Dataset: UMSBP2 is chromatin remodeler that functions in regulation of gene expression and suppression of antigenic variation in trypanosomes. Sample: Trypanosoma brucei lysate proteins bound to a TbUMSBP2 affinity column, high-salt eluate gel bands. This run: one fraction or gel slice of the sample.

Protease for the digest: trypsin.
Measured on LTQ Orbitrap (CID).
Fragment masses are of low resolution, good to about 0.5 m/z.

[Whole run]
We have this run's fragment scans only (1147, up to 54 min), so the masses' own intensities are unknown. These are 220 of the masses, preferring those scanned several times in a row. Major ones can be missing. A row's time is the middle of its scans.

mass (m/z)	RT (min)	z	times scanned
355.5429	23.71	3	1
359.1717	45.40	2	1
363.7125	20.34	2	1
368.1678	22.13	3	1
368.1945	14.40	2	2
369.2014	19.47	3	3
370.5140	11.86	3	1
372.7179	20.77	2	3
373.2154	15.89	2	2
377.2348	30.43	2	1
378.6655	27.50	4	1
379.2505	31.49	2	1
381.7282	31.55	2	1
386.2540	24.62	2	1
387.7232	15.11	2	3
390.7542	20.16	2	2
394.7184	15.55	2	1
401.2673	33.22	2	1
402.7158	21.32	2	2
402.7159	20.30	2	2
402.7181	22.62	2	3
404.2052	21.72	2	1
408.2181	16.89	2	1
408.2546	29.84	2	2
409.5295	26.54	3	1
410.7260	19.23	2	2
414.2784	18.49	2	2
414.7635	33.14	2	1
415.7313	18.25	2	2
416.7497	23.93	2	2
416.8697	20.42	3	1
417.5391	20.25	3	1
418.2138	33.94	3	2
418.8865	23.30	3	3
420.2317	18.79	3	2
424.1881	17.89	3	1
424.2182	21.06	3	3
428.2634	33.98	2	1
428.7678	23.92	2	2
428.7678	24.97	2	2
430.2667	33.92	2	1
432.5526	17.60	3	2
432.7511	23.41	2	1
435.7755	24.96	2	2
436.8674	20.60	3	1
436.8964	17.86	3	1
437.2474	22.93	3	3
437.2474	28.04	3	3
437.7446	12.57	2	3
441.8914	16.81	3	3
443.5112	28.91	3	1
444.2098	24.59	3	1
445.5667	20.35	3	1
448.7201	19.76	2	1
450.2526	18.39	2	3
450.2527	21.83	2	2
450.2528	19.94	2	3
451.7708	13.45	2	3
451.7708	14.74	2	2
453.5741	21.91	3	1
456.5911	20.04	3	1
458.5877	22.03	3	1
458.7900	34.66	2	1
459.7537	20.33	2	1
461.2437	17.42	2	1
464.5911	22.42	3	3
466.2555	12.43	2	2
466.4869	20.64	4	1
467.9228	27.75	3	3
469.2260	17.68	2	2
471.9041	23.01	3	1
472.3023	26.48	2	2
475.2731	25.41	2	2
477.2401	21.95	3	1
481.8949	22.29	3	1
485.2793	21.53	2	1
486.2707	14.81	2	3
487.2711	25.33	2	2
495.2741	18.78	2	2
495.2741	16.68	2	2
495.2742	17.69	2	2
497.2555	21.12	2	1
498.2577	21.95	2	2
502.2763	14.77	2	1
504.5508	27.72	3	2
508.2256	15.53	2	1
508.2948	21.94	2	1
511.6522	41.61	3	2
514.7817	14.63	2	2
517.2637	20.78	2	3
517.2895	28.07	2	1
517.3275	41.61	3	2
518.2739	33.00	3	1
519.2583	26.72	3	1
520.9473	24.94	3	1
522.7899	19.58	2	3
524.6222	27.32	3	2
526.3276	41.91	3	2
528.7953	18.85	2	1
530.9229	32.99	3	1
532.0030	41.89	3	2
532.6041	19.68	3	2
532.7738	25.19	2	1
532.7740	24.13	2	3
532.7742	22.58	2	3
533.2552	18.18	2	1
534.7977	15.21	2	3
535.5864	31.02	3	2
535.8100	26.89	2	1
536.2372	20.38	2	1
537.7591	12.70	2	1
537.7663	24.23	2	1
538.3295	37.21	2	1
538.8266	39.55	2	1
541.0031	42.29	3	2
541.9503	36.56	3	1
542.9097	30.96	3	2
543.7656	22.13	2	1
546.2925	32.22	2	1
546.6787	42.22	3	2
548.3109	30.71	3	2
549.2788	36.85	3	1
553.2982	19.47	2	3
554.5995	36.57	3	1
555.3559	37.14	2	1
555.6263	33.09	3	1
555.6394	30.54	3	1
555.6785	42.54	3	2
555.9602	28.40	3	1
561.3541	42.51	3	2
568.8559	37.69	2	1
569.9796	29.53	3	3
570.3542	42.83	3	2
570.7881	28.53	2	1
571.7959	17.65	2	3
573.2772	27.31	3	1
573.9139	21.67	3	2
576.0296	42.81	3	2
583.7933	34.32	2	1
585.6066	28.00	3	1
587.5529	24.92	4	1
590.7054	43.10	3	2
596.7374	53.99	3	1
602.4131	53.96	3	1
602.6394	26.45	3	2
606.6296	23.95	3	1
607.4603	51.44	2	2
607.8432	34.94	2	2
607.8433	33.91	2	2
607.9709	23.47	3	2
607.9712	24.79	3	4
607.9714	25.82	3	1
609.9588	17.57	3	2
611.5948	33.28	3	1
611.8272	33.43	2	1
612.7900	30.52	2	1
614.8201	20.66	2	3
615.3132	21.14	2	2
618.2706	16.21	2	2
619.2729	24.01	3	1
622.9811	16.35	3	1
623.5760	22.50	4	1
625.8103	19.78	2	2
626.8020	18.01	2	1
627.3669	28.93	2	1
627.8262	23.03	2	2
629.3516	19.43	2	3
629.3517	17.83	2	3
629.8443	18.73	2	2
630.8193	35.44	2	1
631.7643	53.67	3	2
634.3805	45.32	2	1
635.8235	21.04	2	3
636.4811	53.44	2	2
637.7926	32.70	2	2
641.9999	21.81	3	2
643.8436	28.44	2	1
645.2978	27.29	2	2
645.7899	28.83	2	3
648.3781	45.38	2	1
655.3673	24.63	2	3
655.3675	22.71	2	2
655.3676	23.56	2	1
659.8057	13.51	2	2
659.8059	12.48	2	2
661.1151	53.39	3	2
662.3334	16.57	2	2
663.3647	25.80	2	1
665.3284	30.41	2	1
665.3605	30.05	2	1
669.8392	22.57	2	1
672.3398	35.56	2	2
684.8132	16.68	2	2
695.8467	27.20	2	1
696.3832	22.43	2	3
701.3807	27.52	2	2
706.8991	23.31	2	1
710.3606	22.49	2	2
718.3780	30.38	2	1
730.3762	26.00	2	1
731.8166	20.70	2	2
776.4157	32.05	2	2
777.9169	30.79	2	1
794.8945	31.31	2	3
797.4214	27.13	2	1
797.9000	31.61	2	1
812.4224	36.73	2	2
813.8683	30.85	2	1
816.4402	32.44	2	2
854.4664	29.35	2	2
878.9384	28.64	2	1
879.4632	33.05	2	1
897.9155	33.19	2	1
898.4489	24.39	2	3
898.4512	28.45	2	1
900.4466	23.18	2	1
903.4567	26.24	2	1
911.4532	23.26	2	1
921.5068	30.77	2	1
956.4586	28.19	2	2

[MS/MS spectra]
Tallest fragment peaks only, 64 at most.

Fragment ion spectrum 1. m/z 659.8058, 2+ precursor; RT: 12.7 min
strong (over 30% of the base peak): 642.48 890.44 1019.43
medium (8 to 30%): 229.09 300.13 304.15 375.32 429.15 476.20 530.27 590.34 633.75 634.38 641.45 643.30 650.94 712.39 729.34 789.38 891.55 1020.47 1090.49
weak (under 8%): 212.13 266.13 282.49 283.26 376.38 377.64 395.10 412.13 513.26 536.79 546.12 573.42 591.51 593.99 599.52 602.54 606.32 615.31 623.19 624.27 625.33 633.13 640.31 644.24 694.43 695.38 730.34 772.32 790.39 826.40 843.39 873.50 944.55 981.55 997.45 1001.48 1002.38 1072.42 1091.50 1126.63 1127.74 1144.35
Candidate: NNAETQANTAER (confidence 99%)
Protein: Heat shock 70 kDa protein, mitochondrial, putative (Tb06.4F7.750, Q585X3)
What each peak is: y9 1019.43, y8 890.44, y5 590.34, y10 1090.49, y7 789.38, b3 300.13, y4 476.20, y8 isotope 891.55, b4 429.15, prec-H2O++ 650.94, y3 375.32, b7 729.34, b5 530.27, y9 isotope 1020.47, y2 304.15, b2 229.09, y10 isotope 1091.50, y7 isotope 790.39, y9-H2O 1001.48, b6-H2O 640.31, b4-NH3 412.13, b8 843.39, y10-H2O 1072.42, b10-H2O 997.45, b9 944.55, b2-NH3 212.13, b7 isotope 730.34, b11 1144.35, b5-NH3 513.26, y5 isotope 591.51, b8-NH3 826.40, y3 isotope 376.38, y8-NH3 873.50, y7-NH3 772.32

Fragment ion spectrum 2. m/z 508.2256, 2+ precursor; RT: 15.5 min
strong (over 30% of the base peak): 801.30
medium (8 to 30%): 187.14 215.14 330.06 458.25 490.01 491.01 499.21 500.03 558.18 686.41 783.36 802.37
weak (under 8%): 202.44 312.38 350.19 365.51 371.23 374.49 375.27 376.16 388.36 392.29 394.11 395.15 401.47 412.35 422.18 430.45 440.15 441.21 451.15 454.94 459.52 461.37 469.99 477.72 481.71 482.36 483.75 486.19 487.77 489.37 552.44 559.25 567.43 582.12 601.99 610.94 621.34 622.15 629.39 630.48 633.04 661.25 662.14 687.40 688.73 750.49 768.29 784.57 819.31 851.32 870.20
Candidate: DVDGAYM[Oxidation]TK (confidence 99%)
Protein: Keratin, type II cytoskeletal 1 (KRT1, P04264, Homo sapiens) (or a close relative), a common contaminant
What each peak is: y7 801.30, y6 686.41, y4 558.18, a2 187.14, prec-H2O++ 499.21, b2 215.14, y7 isotope 802.37, y7-H2O 783.36, b5 458.25, b3 330.06, b8-H2O 851.32, b5-H2O 440.15, y4 isotope 559.25, y6 isotope 687.40, b7 768.29, y5 629.39, b5-H2O isotope 441.21

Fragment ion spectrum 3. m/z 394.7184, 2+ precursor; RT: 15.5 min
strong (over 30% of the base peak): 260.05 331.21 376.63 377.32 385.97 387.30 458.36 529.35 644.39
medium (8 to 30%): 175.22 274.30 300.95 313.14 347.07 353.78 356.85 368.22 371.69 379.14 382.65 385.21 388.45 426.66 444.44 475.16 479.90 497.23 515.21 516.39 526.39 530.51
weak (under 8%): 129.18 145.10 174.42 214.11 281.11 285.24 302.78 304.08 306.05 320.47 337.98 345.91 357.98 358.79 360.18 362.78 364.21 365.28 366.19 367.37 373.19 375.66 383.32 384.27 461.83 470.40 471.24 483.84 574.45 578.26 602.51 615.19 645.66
Candidate: SGDAAIVR (confidence 99%)
Protein: Elongation factor 1-alpha 1 (TEF1, P86934)
What each peak is: y3 387.30, y4 458.36, prec-H2O++ 385.97, y6 644.39, y5 529.35, b4 331.21, b3 260.05, y2 274.30, b6 515.21, b4-H2O 313.14, y1 175.22, b6-H2O 497.23, y5 isotope 530.51, b6 isotope 516.39, y3 isotope 388.45, b5-H2O 384.27, b2 145.10

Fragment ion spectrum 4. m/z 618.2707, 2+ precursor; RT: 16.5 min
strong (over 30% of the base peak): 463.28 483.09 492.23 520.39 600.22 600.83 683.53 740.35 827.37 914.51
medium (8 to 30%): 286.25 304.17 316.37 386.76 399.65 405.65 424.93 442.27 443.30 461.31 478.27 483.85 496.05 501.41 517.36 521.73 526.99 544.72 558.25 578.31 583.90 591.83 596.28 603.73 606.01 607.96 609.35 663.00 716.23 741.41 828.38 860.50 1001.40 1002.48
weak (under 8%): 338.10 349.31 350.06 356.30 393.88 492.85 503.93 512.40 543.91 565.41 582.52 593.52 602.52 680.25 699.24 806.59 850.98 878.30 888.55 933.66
Candidate: FSSSSGYGGGSSR (confidence 99%)
Protein: Keratin, type I cytoskeletal 9 (KRT9, P35527, Homo sapiens) (or a close relative), a common contaminant
What each peak is: y6 520.39, y8 740.35, y9 827.37, y5 463.28, y10 914.51, y7 683.53, y11 1001.40, b5-H2O 478.27, prec-H2O++ 609.35, y11 isotope 1002.48, y8 isotope 741.41, b3-H2O 304.17, b7 716.23, b5 496.05, y9 isotope 828.38, y11++ 501.41, y3 349.31

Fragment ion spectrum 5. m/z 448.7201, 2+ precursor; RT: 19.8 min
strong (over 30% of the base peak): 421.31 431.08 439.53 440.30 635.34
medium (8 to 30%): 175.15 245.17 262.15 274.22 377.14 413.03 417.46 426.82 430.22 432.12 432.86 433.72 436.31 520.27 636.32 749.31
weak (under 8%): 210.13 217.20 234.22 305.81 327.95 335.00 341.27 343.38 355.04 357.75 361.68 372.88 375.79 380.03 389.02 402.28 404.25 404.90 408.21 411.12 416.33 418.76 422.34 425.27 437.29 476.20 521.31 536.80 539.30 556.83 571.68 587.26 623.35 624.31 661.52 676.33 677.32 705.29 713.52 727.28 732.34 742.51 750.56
Candidate: FNDVM[Oxidation]VR (confidence 99%)
Protein: glycine--tRNA ligase (Tb11.01.1400, Q383W5)
What each peak is: y5 635.34, prec-H2O++ 439.53, y3 421.31, y4 520.27, b2 262.15, y5 isotope 636.32, b3 377.14, b2-NH3 245.17, y6 749.31, y2 274.22, y1 175.15, y3 isotope 422.34, b6-NH3 705.29, b4 476.20, y3-NH3 404.25, y4 isotope 521.31, y6-NH3 732.34, b5 623.35, a2 234.22

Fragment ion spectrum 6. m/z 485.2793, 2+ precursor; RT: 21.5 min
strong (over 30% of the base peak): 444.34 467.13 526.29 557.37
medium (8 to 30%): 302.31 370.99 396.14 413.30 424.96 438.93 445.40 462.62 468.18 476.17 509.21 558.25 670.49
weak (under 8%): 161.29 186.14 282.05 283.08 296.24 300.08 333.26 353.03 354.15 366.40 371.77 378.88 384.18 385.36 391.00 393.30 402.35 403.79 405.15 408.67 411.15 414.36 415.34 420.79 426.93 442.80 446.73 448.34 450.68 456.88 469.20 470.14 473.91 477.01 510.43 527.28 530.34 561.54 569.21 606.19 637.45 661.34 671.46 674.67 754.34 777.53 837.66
Candidate: GGGQIIPTAR (confidence 90%)
Protein: Elongation factor 2 (Tb10.70.2650, Q38BE4)
What each peak is: y4 444.34, b6 526.29, y5 557.37, prec-H2O++ 476.17, y6 670.49, b5 413.30, b5-NH3 396.14, y4 isotope 445.40, y5 isotope 558.25, b6 isotope 527.28, y6 isotope 671.46, b4 300.08, b5 isotope 414.36, b4-NH3 283.08, b9-H2O 777.53

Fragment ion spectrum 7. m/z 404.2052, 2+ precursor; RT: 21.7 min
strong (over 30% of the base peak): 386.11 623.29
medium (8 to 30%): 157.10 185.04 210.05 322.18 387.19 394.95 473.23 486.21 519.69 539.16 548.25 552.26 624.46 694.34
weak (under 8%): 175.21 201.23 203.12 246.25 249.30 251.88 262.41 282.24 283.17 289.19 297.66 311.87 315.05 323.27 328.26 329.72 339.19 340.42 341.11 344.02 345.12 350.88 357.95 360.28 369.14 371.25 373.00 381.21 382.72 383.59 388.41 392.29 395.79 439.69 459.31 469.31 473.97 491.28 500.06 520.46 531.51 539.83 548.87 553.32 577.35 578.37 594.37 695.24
Candidate: LAADDFR (confidence 98%)
Protein: Keratin, type I cytoskeletal 10 (KRT10, P13645, Homo sapiens) (or a close relative), a common contaminant
What each peak is: y5 623.29, y5 isotope 624.46, y2 322.18, b2 185.04, y6 694.34, a2 or y1-H2O 157.10, b5 486.21, y4 552.26, y6 isotope 695.24, y4 isotope 553.32, y1 175.21, b4 371.25

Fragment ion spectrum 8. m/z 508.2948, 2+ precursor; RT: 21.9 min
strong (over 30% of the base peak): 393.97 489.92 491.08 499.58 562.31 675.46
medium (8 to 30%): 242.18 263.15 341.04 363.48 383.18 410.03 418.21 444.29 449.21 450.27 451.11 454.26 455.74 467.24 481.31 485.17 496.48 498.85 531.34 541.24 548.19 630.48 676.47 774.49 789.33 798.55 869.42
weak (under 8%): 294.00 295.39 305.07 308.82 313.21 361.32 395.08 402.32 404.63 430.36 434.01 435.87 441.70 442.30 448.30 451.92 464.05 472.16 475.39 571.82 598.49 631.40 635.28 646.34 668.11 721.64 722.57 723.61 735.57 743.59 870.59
Candidate: GALVISQEAK (confidence 99%)
Protein: ATP-dependent 6-phosphofructokinase (pfk, O15648)
What each peak is: y6 675.46, y5 562.31, prec-H2O++ 499.58, b4 341.04, b5 454.26, y8++ 444.29, y7 774.49, y6 isotope 676.47, b9 869.42, b3 242.18, b6 541.24, b8 798.55, y4 475.39, a4 313.21

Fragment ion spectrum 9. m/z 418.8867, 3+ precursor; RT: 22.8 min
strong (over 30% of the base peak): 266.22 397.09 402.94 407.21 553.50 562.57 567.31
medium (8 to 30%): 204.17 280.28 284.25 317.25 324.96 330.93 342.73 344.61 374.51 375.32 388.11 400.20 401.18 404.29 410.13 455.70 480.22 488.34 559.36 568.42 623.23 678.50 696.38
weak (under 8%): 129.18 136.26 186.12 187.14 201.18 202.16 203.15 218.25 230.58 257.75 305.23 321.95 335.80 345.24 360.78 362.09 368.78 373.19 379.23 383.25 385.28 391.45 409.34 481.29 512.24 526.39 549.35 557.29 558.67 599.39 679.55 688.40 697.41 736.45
Candidate: MKEVAESYLGK (confidence 99%)
Protein: Heat shock 70 kDa protein 4 (P11145)
What each peak is: y10++ 562.57, y5 567.31, y10-H2O++ 553.50, b6++ 344.61, y4 480.22, y6 696.38, y2 204.17, y5++ 284.25, y3 317.25, b5 559.36, b7++ 388.11, y5 isotope 568.42, y7-H2O++ or y10+++ 375.32, b5++ 280.28, b4 488.34, b6 688.40, y6 isotope 697.41, b9++ 526.39, y2-NH3 187.14, y4 isotope 481.29, y5-H2O 549.35

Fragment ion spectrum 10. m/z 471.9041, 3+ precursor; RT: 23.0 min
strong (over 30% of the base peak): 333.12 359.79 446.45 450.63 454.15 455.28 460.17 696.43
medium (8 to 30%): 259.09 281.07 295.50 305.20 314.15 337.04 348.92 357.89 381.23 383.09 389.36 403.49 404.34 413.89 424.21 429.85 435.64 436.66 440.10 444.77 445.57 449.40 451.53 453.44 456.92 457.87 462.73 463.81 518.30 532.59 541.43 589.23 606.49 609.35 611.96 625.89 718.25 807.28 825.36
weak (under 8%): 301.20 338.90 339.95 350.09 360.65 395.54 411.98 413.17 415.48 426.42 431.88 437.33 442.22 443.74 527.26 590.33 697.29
Candidate: M[Oxidation]KEIAESYLGEK (confidence 99%)
Protein: Heat shock 70 kDa protein, putative (Tb07.29K4.620, Q57VR7)
What each peak is: y6 696.43, y4 446.45, b6++ 359.79, y3 333.12, b5 589.23, b9++ 541.43, y5 609.35, b7++ 403.49, y6++ 348.92, y7 825.36, b2-NH3 or y2-NH3 259.09, b6 718.25, b4 518.30, b5 isotope 590.33, y6 isotope 697.29

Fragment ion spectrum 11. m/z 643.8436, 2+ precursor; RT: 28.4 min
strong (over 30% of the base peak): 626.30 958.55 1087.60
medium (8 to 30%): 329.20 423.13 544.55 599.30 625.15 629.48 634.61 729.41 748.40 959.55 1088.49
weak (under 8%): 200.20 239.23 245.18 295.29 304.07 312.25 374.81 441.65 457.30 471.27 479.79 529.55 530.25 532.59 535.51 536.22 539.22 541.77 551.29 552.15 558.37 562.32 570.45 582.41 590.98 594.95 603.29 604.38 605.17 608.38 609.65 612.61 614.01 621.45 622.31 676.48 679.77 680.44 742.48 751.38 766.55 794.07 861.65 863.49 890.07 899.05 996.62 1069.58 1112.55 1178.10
Candidate: AQEPITPFVER (confidence 99%)
Protein: Mitochondrial RNA binding complex 1 subunit (Tb03.30P12.70, Q57ZF2)
What each peak is: y8 958.55, y9 1087.60, y8 isotope 959.55, b3 329.20, y6 748.40, y10-H2O++ 599.30, prec-H2O++ 634.61, y9 isotope 1088.49, y9++ 544.55, b6-H2O 622.31, b5 539.22, y10++ 608.38, b3-NH3 312.25, y8++ 479.79, y9-H2O 1069.58, b2 200.20, y6++ 374.81, b10 1112.55, y2 304.07

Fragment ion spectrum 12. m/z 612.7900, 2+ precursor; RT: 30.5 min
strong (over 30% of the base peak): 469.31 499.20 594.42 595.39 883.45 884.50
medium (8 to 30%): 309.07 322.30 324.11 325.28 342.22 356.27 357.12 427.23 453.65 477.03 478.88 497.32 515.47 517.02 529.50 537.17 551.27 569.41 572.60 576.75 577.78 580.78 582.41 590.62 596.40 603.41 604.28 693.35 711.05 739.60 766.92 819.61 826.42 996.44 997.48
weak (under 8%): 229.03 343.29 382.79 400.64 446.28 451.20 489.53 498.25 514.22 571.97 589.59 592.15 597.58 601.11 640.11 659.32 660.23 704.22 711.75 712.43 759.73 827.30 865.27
Candidate: NNLGDELFM[Oxidation]R (confidence 99%)
Protein: RNA helicase (Tb05.45E22.770, Q57Z07)
What each peak is: y7 883.45, y8++ 499.20, y3 469.31, y7 isotope 884.50, y8 996.44, y4 582.41, b3 342.22, y6 826.42, b3-H2O 324.11, y8 isotope 997.48, b5-NH3 497.32, y2 322.30, y5++ 356.27, y5-H2O 693.35, y6 isotope 827.30, b2 229.03, y3-H2O 451.20, b5 514.22

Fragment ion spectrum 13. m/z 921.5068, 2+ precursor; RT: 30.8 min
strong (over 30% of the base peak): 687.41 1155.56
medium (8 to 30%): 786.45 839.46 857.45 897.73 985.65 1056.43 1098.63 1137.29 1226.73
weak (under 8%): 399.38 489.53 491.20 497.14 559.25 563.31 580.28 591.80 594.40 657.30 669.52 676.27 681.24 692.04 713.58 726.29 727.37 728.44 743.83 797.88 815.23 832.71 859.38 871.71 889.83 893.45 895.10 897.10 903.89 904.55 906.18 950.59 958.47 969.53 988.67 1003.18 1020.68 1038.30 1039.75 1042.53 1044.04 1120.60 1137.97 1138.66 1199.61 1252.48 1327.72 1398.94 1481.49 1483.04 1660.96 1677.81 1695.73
Candidate: SQLDATQLAQVPTQTLK (confidence 99%)
Protein: 73 kDa paraflagellar rod protein (PFRC, Q26789)
What each peak is: y6 687.41, b11 1155.56, y7 786.45, y9 985.65, b10 1056.43, b8 857.45, b8-H2O 839.46, y11 1226.73, y10 1098.63, b11-NH3 1138.66, b7-NH3 727.37, y12 1327.72, b5-H2O 497.14, b7-H2O 726.29, b16-H2O 1677.81, b7-NH3 isotope 728.44, b16 1695.73

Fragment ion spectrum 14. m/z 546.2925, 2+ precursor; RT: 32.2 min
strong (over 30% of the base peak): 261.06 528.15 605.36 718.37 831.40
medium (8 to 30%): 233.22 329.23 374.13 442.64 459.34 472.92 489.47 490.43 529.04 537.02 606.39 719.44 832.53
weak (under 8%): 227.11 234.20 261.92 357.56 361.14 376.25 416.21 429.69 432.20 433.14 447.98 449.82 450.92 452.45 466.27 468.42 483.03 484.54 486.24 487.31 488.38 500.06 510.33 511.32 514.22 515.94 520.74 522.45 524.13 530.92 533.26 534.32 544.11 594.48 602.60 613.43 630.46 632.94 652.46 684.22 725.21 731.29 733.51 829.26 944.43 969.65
Candidate: FLILDEADR (confidence 99%)
Protein: Probable eukaryotic initiation factor 4A (Tb10.61.2130, Q388E8)
What each peak is: y6 718.37, y7 831.40, y5 605.36, b2 261.06, y7 isotope 832.53, a2 233.22, b3 374.13, y6 isotope 719.44, y4 490.43, prec-H2O++ 537.02, a4 459.34, y8++ 472.92, y5 isotope 606.39, y3 361.14, b4 487.31, b6 731.29, y8 944.43

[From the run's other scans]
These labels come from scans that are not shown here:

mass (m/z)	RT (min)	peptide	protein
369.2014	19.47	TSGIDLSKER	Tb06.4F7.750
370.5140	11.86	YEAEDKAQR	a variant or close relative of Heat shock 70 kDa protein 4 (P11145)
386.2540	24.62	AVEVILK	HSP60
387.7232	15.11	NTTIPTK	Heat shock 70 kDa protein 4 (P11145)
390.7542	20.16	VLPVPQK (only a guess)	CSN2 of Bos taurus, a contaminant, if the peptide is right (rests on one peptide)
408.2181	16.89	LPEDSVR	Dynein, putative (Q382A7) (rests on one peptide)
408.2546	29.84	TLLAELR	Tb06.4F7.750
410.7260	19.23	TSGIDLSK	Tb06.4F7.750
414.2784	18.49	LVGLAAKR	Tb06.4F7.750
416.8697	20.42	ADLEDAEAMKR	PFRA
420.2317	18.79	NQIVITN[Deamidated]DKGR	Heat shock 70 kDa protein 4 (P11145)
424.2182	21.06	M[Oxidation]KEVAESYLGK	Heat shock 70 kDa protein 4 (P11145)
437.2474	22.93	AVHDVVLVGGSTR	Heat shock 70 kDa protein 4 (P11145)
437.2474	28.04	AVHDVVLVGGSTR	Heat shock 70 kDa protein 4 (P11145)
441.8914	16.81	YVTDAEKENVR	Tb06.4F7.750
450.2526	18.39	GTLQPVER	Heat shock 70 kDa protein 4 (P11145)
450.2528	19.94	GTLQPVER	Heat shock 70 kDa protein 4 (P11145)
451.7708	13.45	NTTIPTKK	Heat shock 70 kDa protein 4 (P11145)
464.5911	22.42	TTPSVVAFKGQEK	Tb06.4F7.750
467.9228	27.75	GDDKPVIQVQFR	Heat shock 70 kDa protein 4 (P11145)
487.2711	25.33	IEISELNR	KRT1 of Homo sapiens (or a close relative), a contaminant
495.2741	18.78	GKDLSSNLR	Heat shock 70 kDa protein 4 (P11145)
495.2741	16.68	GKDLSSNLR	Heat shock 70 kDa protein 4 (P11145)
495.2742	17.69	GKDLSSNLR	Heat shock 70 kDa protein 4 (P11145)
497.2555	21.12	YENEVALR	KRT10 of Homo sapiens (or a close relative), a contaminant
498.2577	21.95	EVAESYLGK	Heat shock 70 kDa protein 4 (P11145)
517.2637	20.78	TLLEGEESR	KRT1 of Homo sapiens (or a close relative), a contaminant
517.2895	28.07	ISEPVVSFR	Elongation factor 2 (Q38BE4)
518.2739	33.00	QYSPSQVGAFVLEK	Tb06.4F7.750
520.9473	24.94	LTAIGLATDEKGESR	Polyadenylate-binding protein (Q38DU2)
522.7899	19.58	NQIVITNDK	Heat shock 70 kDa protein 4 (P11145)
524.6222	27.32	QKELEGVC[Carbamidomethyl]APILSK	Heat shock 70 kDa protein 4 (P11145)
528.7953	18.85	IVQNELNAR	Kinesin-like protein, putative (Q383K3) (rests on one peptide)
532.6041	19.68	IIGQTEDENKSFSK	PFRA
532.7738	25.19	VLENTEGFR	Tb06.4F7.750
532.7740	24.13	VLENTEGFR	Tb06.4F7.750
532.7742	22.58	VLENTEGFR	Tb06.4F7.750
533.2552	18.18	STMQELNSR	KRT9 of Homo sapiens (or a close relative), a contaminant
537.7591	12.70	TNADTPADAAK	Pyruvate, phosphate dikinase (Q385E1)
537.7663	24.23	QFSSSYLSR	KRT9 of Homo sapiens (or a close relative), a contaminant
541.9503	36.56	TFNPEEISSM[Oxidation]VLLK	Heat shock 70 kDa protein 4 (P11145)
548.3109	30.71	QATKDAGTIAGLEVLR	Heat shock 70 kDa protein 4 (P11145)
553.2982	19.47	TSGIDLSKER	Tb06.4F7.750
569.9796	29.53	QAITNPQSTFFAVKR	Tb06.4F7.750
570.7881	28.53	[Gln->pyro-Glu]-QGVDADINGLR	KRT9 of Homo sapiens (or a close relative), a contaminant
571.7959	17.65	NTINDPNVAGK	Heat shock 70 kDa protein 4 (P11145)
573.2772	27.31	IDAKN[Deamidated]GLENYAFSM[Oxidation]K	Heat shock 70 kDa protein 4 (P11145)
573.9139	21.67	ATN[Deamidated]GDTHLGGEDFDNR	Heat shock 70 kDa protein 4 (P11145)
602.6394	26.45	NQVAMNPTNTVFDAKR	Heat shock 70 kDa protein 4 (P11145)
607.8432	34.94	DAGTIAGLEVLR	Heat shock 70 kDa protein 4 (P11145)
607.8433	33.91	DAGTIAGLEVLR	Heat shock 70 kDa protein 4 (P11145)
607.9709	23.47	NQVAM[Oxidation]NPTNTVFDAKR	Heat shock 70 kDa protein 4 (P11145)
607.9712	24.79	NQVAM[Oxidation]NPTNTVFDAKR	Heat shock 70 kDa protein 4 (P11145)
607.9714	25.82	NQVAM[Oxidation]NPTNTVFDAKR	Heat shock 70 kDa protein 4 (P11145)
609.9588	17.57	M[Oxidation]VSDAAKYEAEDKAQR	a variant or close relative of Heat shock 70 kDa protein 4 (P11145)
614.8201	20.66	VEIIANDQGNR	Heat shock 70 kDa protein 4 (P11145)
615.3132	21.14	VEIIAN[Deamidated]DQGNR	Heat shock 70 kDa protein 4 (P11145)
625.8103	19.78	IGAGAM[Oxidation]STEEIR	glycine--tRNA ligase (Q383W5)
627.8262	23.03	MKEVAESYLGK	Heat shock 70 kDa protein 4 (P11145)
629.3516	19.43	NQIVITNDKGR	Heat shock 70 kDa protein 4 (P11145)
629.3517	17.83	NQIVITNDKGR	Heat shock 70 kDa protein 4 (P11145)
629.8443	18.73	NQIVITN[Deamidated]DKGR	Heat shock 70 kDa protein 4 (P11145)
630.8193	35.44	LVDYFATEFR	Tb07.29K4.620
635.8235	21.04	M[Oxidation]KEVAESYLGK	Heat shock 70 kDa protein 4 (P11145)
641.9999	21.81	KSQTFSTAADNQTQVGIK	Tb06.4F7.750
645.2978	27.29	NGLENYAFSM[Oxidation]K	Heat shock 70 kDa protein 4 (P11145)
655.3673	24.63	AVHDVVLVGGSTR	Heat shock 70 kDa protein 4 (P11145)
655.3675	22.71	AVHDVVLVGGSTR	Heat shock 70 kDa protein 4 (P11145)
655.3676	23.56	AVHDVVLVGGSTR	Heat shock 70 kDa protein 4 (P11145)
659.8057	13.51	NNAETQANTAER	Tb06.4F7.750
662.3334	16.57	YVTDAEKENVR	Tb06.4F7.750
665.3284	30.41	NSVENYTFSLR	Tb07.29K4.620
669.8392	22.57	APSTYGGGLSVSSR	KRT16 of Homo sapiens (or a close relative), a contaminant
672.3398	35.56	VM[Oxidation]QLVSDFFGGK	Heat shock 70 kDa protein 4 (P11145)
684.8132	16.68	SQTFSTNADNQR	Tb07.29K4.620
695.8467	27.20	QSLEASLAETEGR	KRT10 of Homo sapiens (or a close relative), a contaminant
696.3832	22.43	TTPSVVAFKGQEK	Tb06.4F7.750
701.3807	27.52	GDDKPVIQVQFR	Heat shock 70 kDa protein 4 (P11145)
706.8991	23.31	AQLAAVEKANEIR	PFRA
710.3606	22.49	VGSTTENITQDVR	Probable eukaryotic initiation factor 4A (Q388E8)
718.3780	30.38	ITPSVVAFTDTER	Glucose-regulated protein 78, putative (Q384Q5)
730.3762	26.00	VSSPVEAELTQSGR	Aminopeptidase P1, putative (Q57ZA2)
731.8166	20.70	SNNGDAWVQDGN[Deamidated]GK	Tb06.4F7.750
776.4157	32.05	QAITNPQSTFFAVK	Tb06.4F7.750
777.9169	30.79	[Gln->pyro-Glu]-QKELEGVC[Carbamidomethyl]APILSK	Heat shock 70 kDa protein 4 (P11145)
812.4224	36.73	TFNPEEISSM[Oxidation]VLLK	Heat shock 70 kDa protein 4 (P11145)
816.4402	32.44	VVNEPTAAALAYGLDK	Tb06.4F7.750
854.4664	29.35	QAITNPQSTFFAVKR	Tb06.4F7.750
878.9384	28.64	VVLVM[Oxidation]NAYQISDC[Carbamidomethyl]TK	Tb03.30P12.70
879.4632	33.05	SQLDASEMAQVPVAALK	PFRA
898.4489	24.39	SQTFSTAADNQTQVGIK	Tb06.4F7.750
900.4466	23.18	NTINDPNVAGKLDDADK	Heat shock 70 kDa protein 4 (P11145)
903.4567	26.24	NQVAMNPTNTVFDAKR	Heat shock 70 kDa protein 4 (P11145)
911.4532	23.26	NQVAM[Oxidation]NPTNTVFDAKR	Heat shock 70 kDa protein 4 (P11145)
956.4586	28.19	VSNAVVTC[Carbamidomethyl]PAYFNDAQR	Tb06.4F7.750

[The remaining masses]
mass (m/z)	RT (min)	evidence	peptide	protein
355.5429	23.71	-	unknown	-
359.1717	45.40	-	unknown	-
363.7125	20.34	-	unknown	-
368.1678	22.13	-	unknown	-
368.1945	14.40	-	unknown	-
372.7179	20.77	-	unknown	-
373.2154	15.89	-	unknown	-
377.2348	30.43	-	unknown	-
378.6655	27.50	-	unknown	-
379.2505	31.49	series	likely an ethoxylated polymer, one of a series 44.026 Da apart in neutral mass	-
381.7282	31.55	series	likely an ethoxylated polymer, one of a series 44.026 Da apart in neutral mass	-
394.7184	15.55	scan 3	SGDAAIVR	TEF1
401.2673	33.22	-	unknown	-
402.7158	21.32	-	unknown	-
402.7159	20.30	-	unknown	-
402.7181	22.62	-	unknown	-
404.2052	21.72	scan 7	LAADDFR	KRT10 of Homo sapiens (or a close relative), a contaminant
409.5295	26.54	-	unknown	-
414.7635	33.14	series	likely an ethoxylated polymer, one of a series 44.026 Da apart in neutral mass	-
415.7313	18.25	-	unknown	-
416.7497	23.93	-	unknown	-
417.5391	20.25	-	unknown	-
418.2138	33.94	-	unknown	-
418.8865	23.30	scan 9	MKEVAESYLGK	Heat shock 70 kDa protein 4 (P11145)
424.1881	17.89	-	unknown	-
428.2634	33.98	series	likely an ethoxylated polymer, one of a series 44.026 Da apart in neutral mass	-
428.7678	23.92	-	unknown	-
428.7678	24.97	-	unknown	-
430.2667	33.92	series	likely an ethoxylated polymer, one of a series 44.026 Da apart in neutral mass	-
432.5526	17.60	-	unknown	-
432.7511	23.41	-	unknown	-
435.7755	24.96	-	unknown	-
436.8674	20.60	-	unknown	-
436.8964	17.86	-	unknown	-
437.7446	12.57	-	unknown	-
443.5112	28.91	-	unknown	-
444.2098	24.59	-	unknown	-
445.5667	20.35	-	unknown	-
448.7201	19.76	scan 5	FNDVM[Oxidation]VR	glycine--tRNA ligase (Q383W5)
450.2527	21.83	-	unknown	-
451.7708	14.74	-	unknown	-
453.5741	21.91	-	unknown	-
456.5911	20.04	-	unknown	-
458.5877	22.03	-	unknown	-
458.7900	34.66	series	likely an ethoxylated polymer, one of a series 44.026 Da apart in neutral mass	-
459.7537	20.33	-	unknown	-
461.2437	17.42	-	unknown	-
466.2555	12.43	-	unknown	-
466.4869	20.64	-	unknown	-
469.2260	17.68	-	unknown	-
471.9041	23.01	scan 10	M[Oxidation]KEIAESYLGEK	Tb07.29K4.620
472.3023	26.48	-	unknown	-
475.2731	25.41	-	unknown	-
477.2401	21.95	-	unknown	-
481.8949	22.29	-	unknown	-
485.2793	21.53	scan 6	GGGQIIPTAR	Elongation factor 2 (Q38BE4)
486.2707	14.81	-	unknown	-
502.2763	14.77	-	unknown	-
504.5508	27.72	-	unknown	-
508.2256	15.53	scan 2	DVDGAYM[Oxidation]TK	KRT1 of Homo sapiens (or a close relative), a contaminant
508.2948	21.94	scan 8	GALVISQEAK	pfk
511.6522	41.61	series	likely an ethoxylated polymer, one of a series 44.026 Da apart in neutral mass	-
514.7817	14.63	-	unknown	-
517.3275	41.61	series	likely an ethoxylated polymer, one of a series 44.026 Da apart in neutral mass	-
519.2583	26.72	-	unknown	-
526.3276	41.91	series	likely an ethoxylated polymer, one of a series 44.026 Da apart in neutral mass	-
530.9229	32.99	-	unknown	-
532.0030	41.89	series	likely an ethoxylated polymer, one of a series 44.026 Da apart in neutral mass	-
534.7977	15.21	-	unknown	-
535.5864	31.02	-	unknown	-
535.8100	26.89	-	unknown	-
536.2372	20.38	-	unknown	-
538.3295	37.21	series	likely an ethoxylated polymer, one of a series 44.026 Da apart in neutral mass	-
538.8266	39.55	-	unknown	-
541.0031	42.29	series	likely an ethoxylated polymer, one of a series 44.026 Da apart in neutral mass	-
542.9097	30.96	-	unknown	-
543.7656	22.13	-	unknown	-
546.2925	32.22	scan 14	FLILDEADR	Probable eukaryotic initiation factor 4A (Q388E8)
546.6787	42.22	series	likely an ethoxylated polymer, one of a series 44.026 Da apart in neutral mass	-
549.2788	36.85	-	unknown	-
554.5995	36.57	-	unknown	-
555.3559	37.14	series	likely an ethoxylated polymer, one of a series 44.026 Da apart in neutral mass	-
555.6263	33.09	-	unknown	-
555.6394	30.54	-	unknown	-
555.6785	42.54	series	likely an ethoxylated polymer, one of a series 44.026 Da apart in neutral mass	-
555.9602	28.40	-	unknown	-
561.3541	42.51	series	likely an ethoxylated polymer, one of a series 44.026 Da apart in neutral mass	-
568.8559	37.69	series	likely an ethoxylated polymer, one of a series 44.026 Da apart in neutral mass	-
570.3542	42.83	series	likely an ethoxylated polymer, one of a series 44.026 Da apart in neutral mass	-
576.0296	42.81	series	likely an ethoxylated polymer, one of a series 44.026 Da apart in neutral mass	-
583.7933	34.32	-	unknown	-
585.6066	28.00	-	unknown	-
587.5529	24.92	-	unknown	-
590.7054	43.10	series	likely an ethoxylated polymer, one of a series 44.026 Da apart in neutral mass	-
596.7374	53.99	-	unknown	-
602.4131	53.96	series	likely an ethoxylated polymer, one of a series 44.026 Da apart in neutral mass	-
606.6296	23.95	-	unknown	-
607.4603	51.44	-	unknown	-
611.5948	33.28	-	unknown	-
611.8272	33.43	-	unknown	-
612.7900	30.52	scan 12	NNLGDELFM[Oxidation]R	Tb05.45E22.770
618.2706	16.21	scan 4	FSSSSGYGGGSSR	KRT9 of Homo sapiens (or a close relative), a contaminant
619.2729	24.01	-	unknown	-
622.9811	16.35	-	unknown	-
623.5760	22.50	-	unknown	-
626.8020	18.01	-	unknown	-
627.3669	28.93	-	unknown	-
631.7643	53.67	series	likely an ethoxylated polymer, one of a series 44.026 Da apart in neutral mass	-
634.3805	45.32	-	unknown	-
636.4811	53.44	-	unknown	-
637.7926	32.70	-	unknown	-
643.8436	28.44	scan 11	AQEPITPFVER	Tb03.30P12.70
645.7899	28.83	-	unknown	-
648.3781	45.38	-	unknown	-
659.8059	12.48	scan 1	NNAETQANTAER	Tb06.4F7.750
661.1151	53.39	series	likely an ethoxylated polymer, one of a series 44.026 Da apart in neutral mass	-
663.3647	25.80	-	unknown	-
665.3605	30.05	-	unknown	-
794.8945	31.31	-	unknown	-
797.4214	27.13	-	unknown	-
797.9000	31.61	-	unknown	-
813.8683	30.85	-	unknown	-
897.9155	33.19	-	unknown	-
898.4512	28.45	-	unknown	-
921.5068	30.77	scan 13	SQLDATQLAQVPTQTLK	PFRC

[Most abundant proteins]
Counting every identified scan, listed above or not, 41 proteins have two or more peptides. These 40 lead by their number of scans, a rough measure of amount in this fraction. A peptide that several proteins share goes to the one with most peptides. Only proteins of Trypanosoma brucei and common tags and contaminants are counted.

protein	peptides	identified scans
Heat shock 70 kDa protein 4 (P11145)	39	165
Heat shock 70 kDa protein, mitochondrial, putative (Tb06.4F7.750, Q585X3)	33	88
Keratin, type II cytoskeletal 1 (KRT1, P04264, Homo sapiens), a common contaminant	16	23
Heat shock 70 kDa protein, putative (Tb07.29K4.620, Q57VR7)	13	23
Probable eukaryotic initiation factor 4A (Tb10.61.2130, Q388E8)	14	20
Keratin, type I cytoskeletal 10 (KRT10, P13645, Homo sapiens), a common contaminant	17	19
69 kDa paraflagellar rod protein (PFRA, P22225)	11	19
Keratin, type I cytoskeletal 9 (KRT9, P35527, Homo sapiens), a common contaminant	9	15
Mitochondrial RNA binding complex 1 subunit (Tb03.30P12.70, Q57ZF2)	13	13
Trypsin (P00761, Sus scrofa), a common contaminant	3	12
Keratin, type II cytoskeletal 2 epidermal (KRT2, P35908, Homo sapiens), a common contaminant	9	10
Elongation factor 1-alpha 1 (TEF1, P86934)	8	8
Albumin (ALB, P02769, Bos taurus), a common contaminant	7	8
Keratin, type II cytoskeletal 6A (KRT6A, P02538, Homo sapiens), a common contaminant	7	8
H(+)-transporting two-sector ATPase (Tb04.5E12.370, Q580D6)	6	8
Pyruvate, phosphate dikinase (Tb11.02.4150, Q385E1)	7	7
RNA helicase (Tb05.45E22.770, Q57Z07)	6	7
Keratin, type I cytoskeletal 16 (KRT16, P08779, Homo sapiens), a common contaminant	6	6
Polyadenylate-binding protein (Tb09.211.2150, Q38DU2)	6	6
73 kDa paraflagellar rod protein (PFRC, Q26789)	5	6
Microtubule-associated protein 2 (Tb10.v4.0052, Q4FKN8)	4	6
Chaperonin HSP60, mitochondrial (HSP60, Q37683)	5	5
GMP synthase (glutamine-hydrolyzing) (Tb07.43M14.550, Q57V01)	5	5
glycine--tRNA ligase (Tb11.01.1400, Q383W5)	5	5
Paraflagellar rod component, putative (Tb11.01.5100, Q382I7)	5	5
Elongation factor 2 (Tb10.70.2650, Q38BE4)	4	4
Glucose-regulated protein 78, putative (Tb11.02.5450, Q384Q5)	4	4
Trypanothione synthetase, putative (30M24.395, Q586P2)	4	4
Histone chaperone RTT106/FACT complex subunit SPT16-like middle domain-containing protein (Tb10.61.2370, Q388G3)	4	4
Alpha-S2-casein (CSN1S2, P02663, Bos taurus), a common contaminant	3	3
Keratin, type II cytoskeletal 5 (KRT5, P13647, Homo sapiens), a common contaminant	3	3
Aminopeptidase P1, putative (Tb03.30P12.1110, Q57ZA2)	3	3
ATP-dependent 6-phosphofructokinase (pfk, O15648)	2	2
Keratin, type I cytoskeletal 14 (KRT14, P02533, Homo sapiens), a common contaminant	2	2
C2 domain-containing protein (Tb07.28B13.500, Q57WH0)	2	2
RNA-binding protein, putative (Tb06.4M18.1180, Q584Q1)	2	2
Elongation factor, putative (Tb11.03.0940, Q387N2)	2	2
Paraflagellar rod component (Tb08.30K1.530, Q57TU7)	2	2
Flagellar radial spoke protein-like, putative (Tb03.28C22.890, Q57WA5)	2	2
Tubulin beta chain (TB927.1.2330, Q4GYY6)	2	2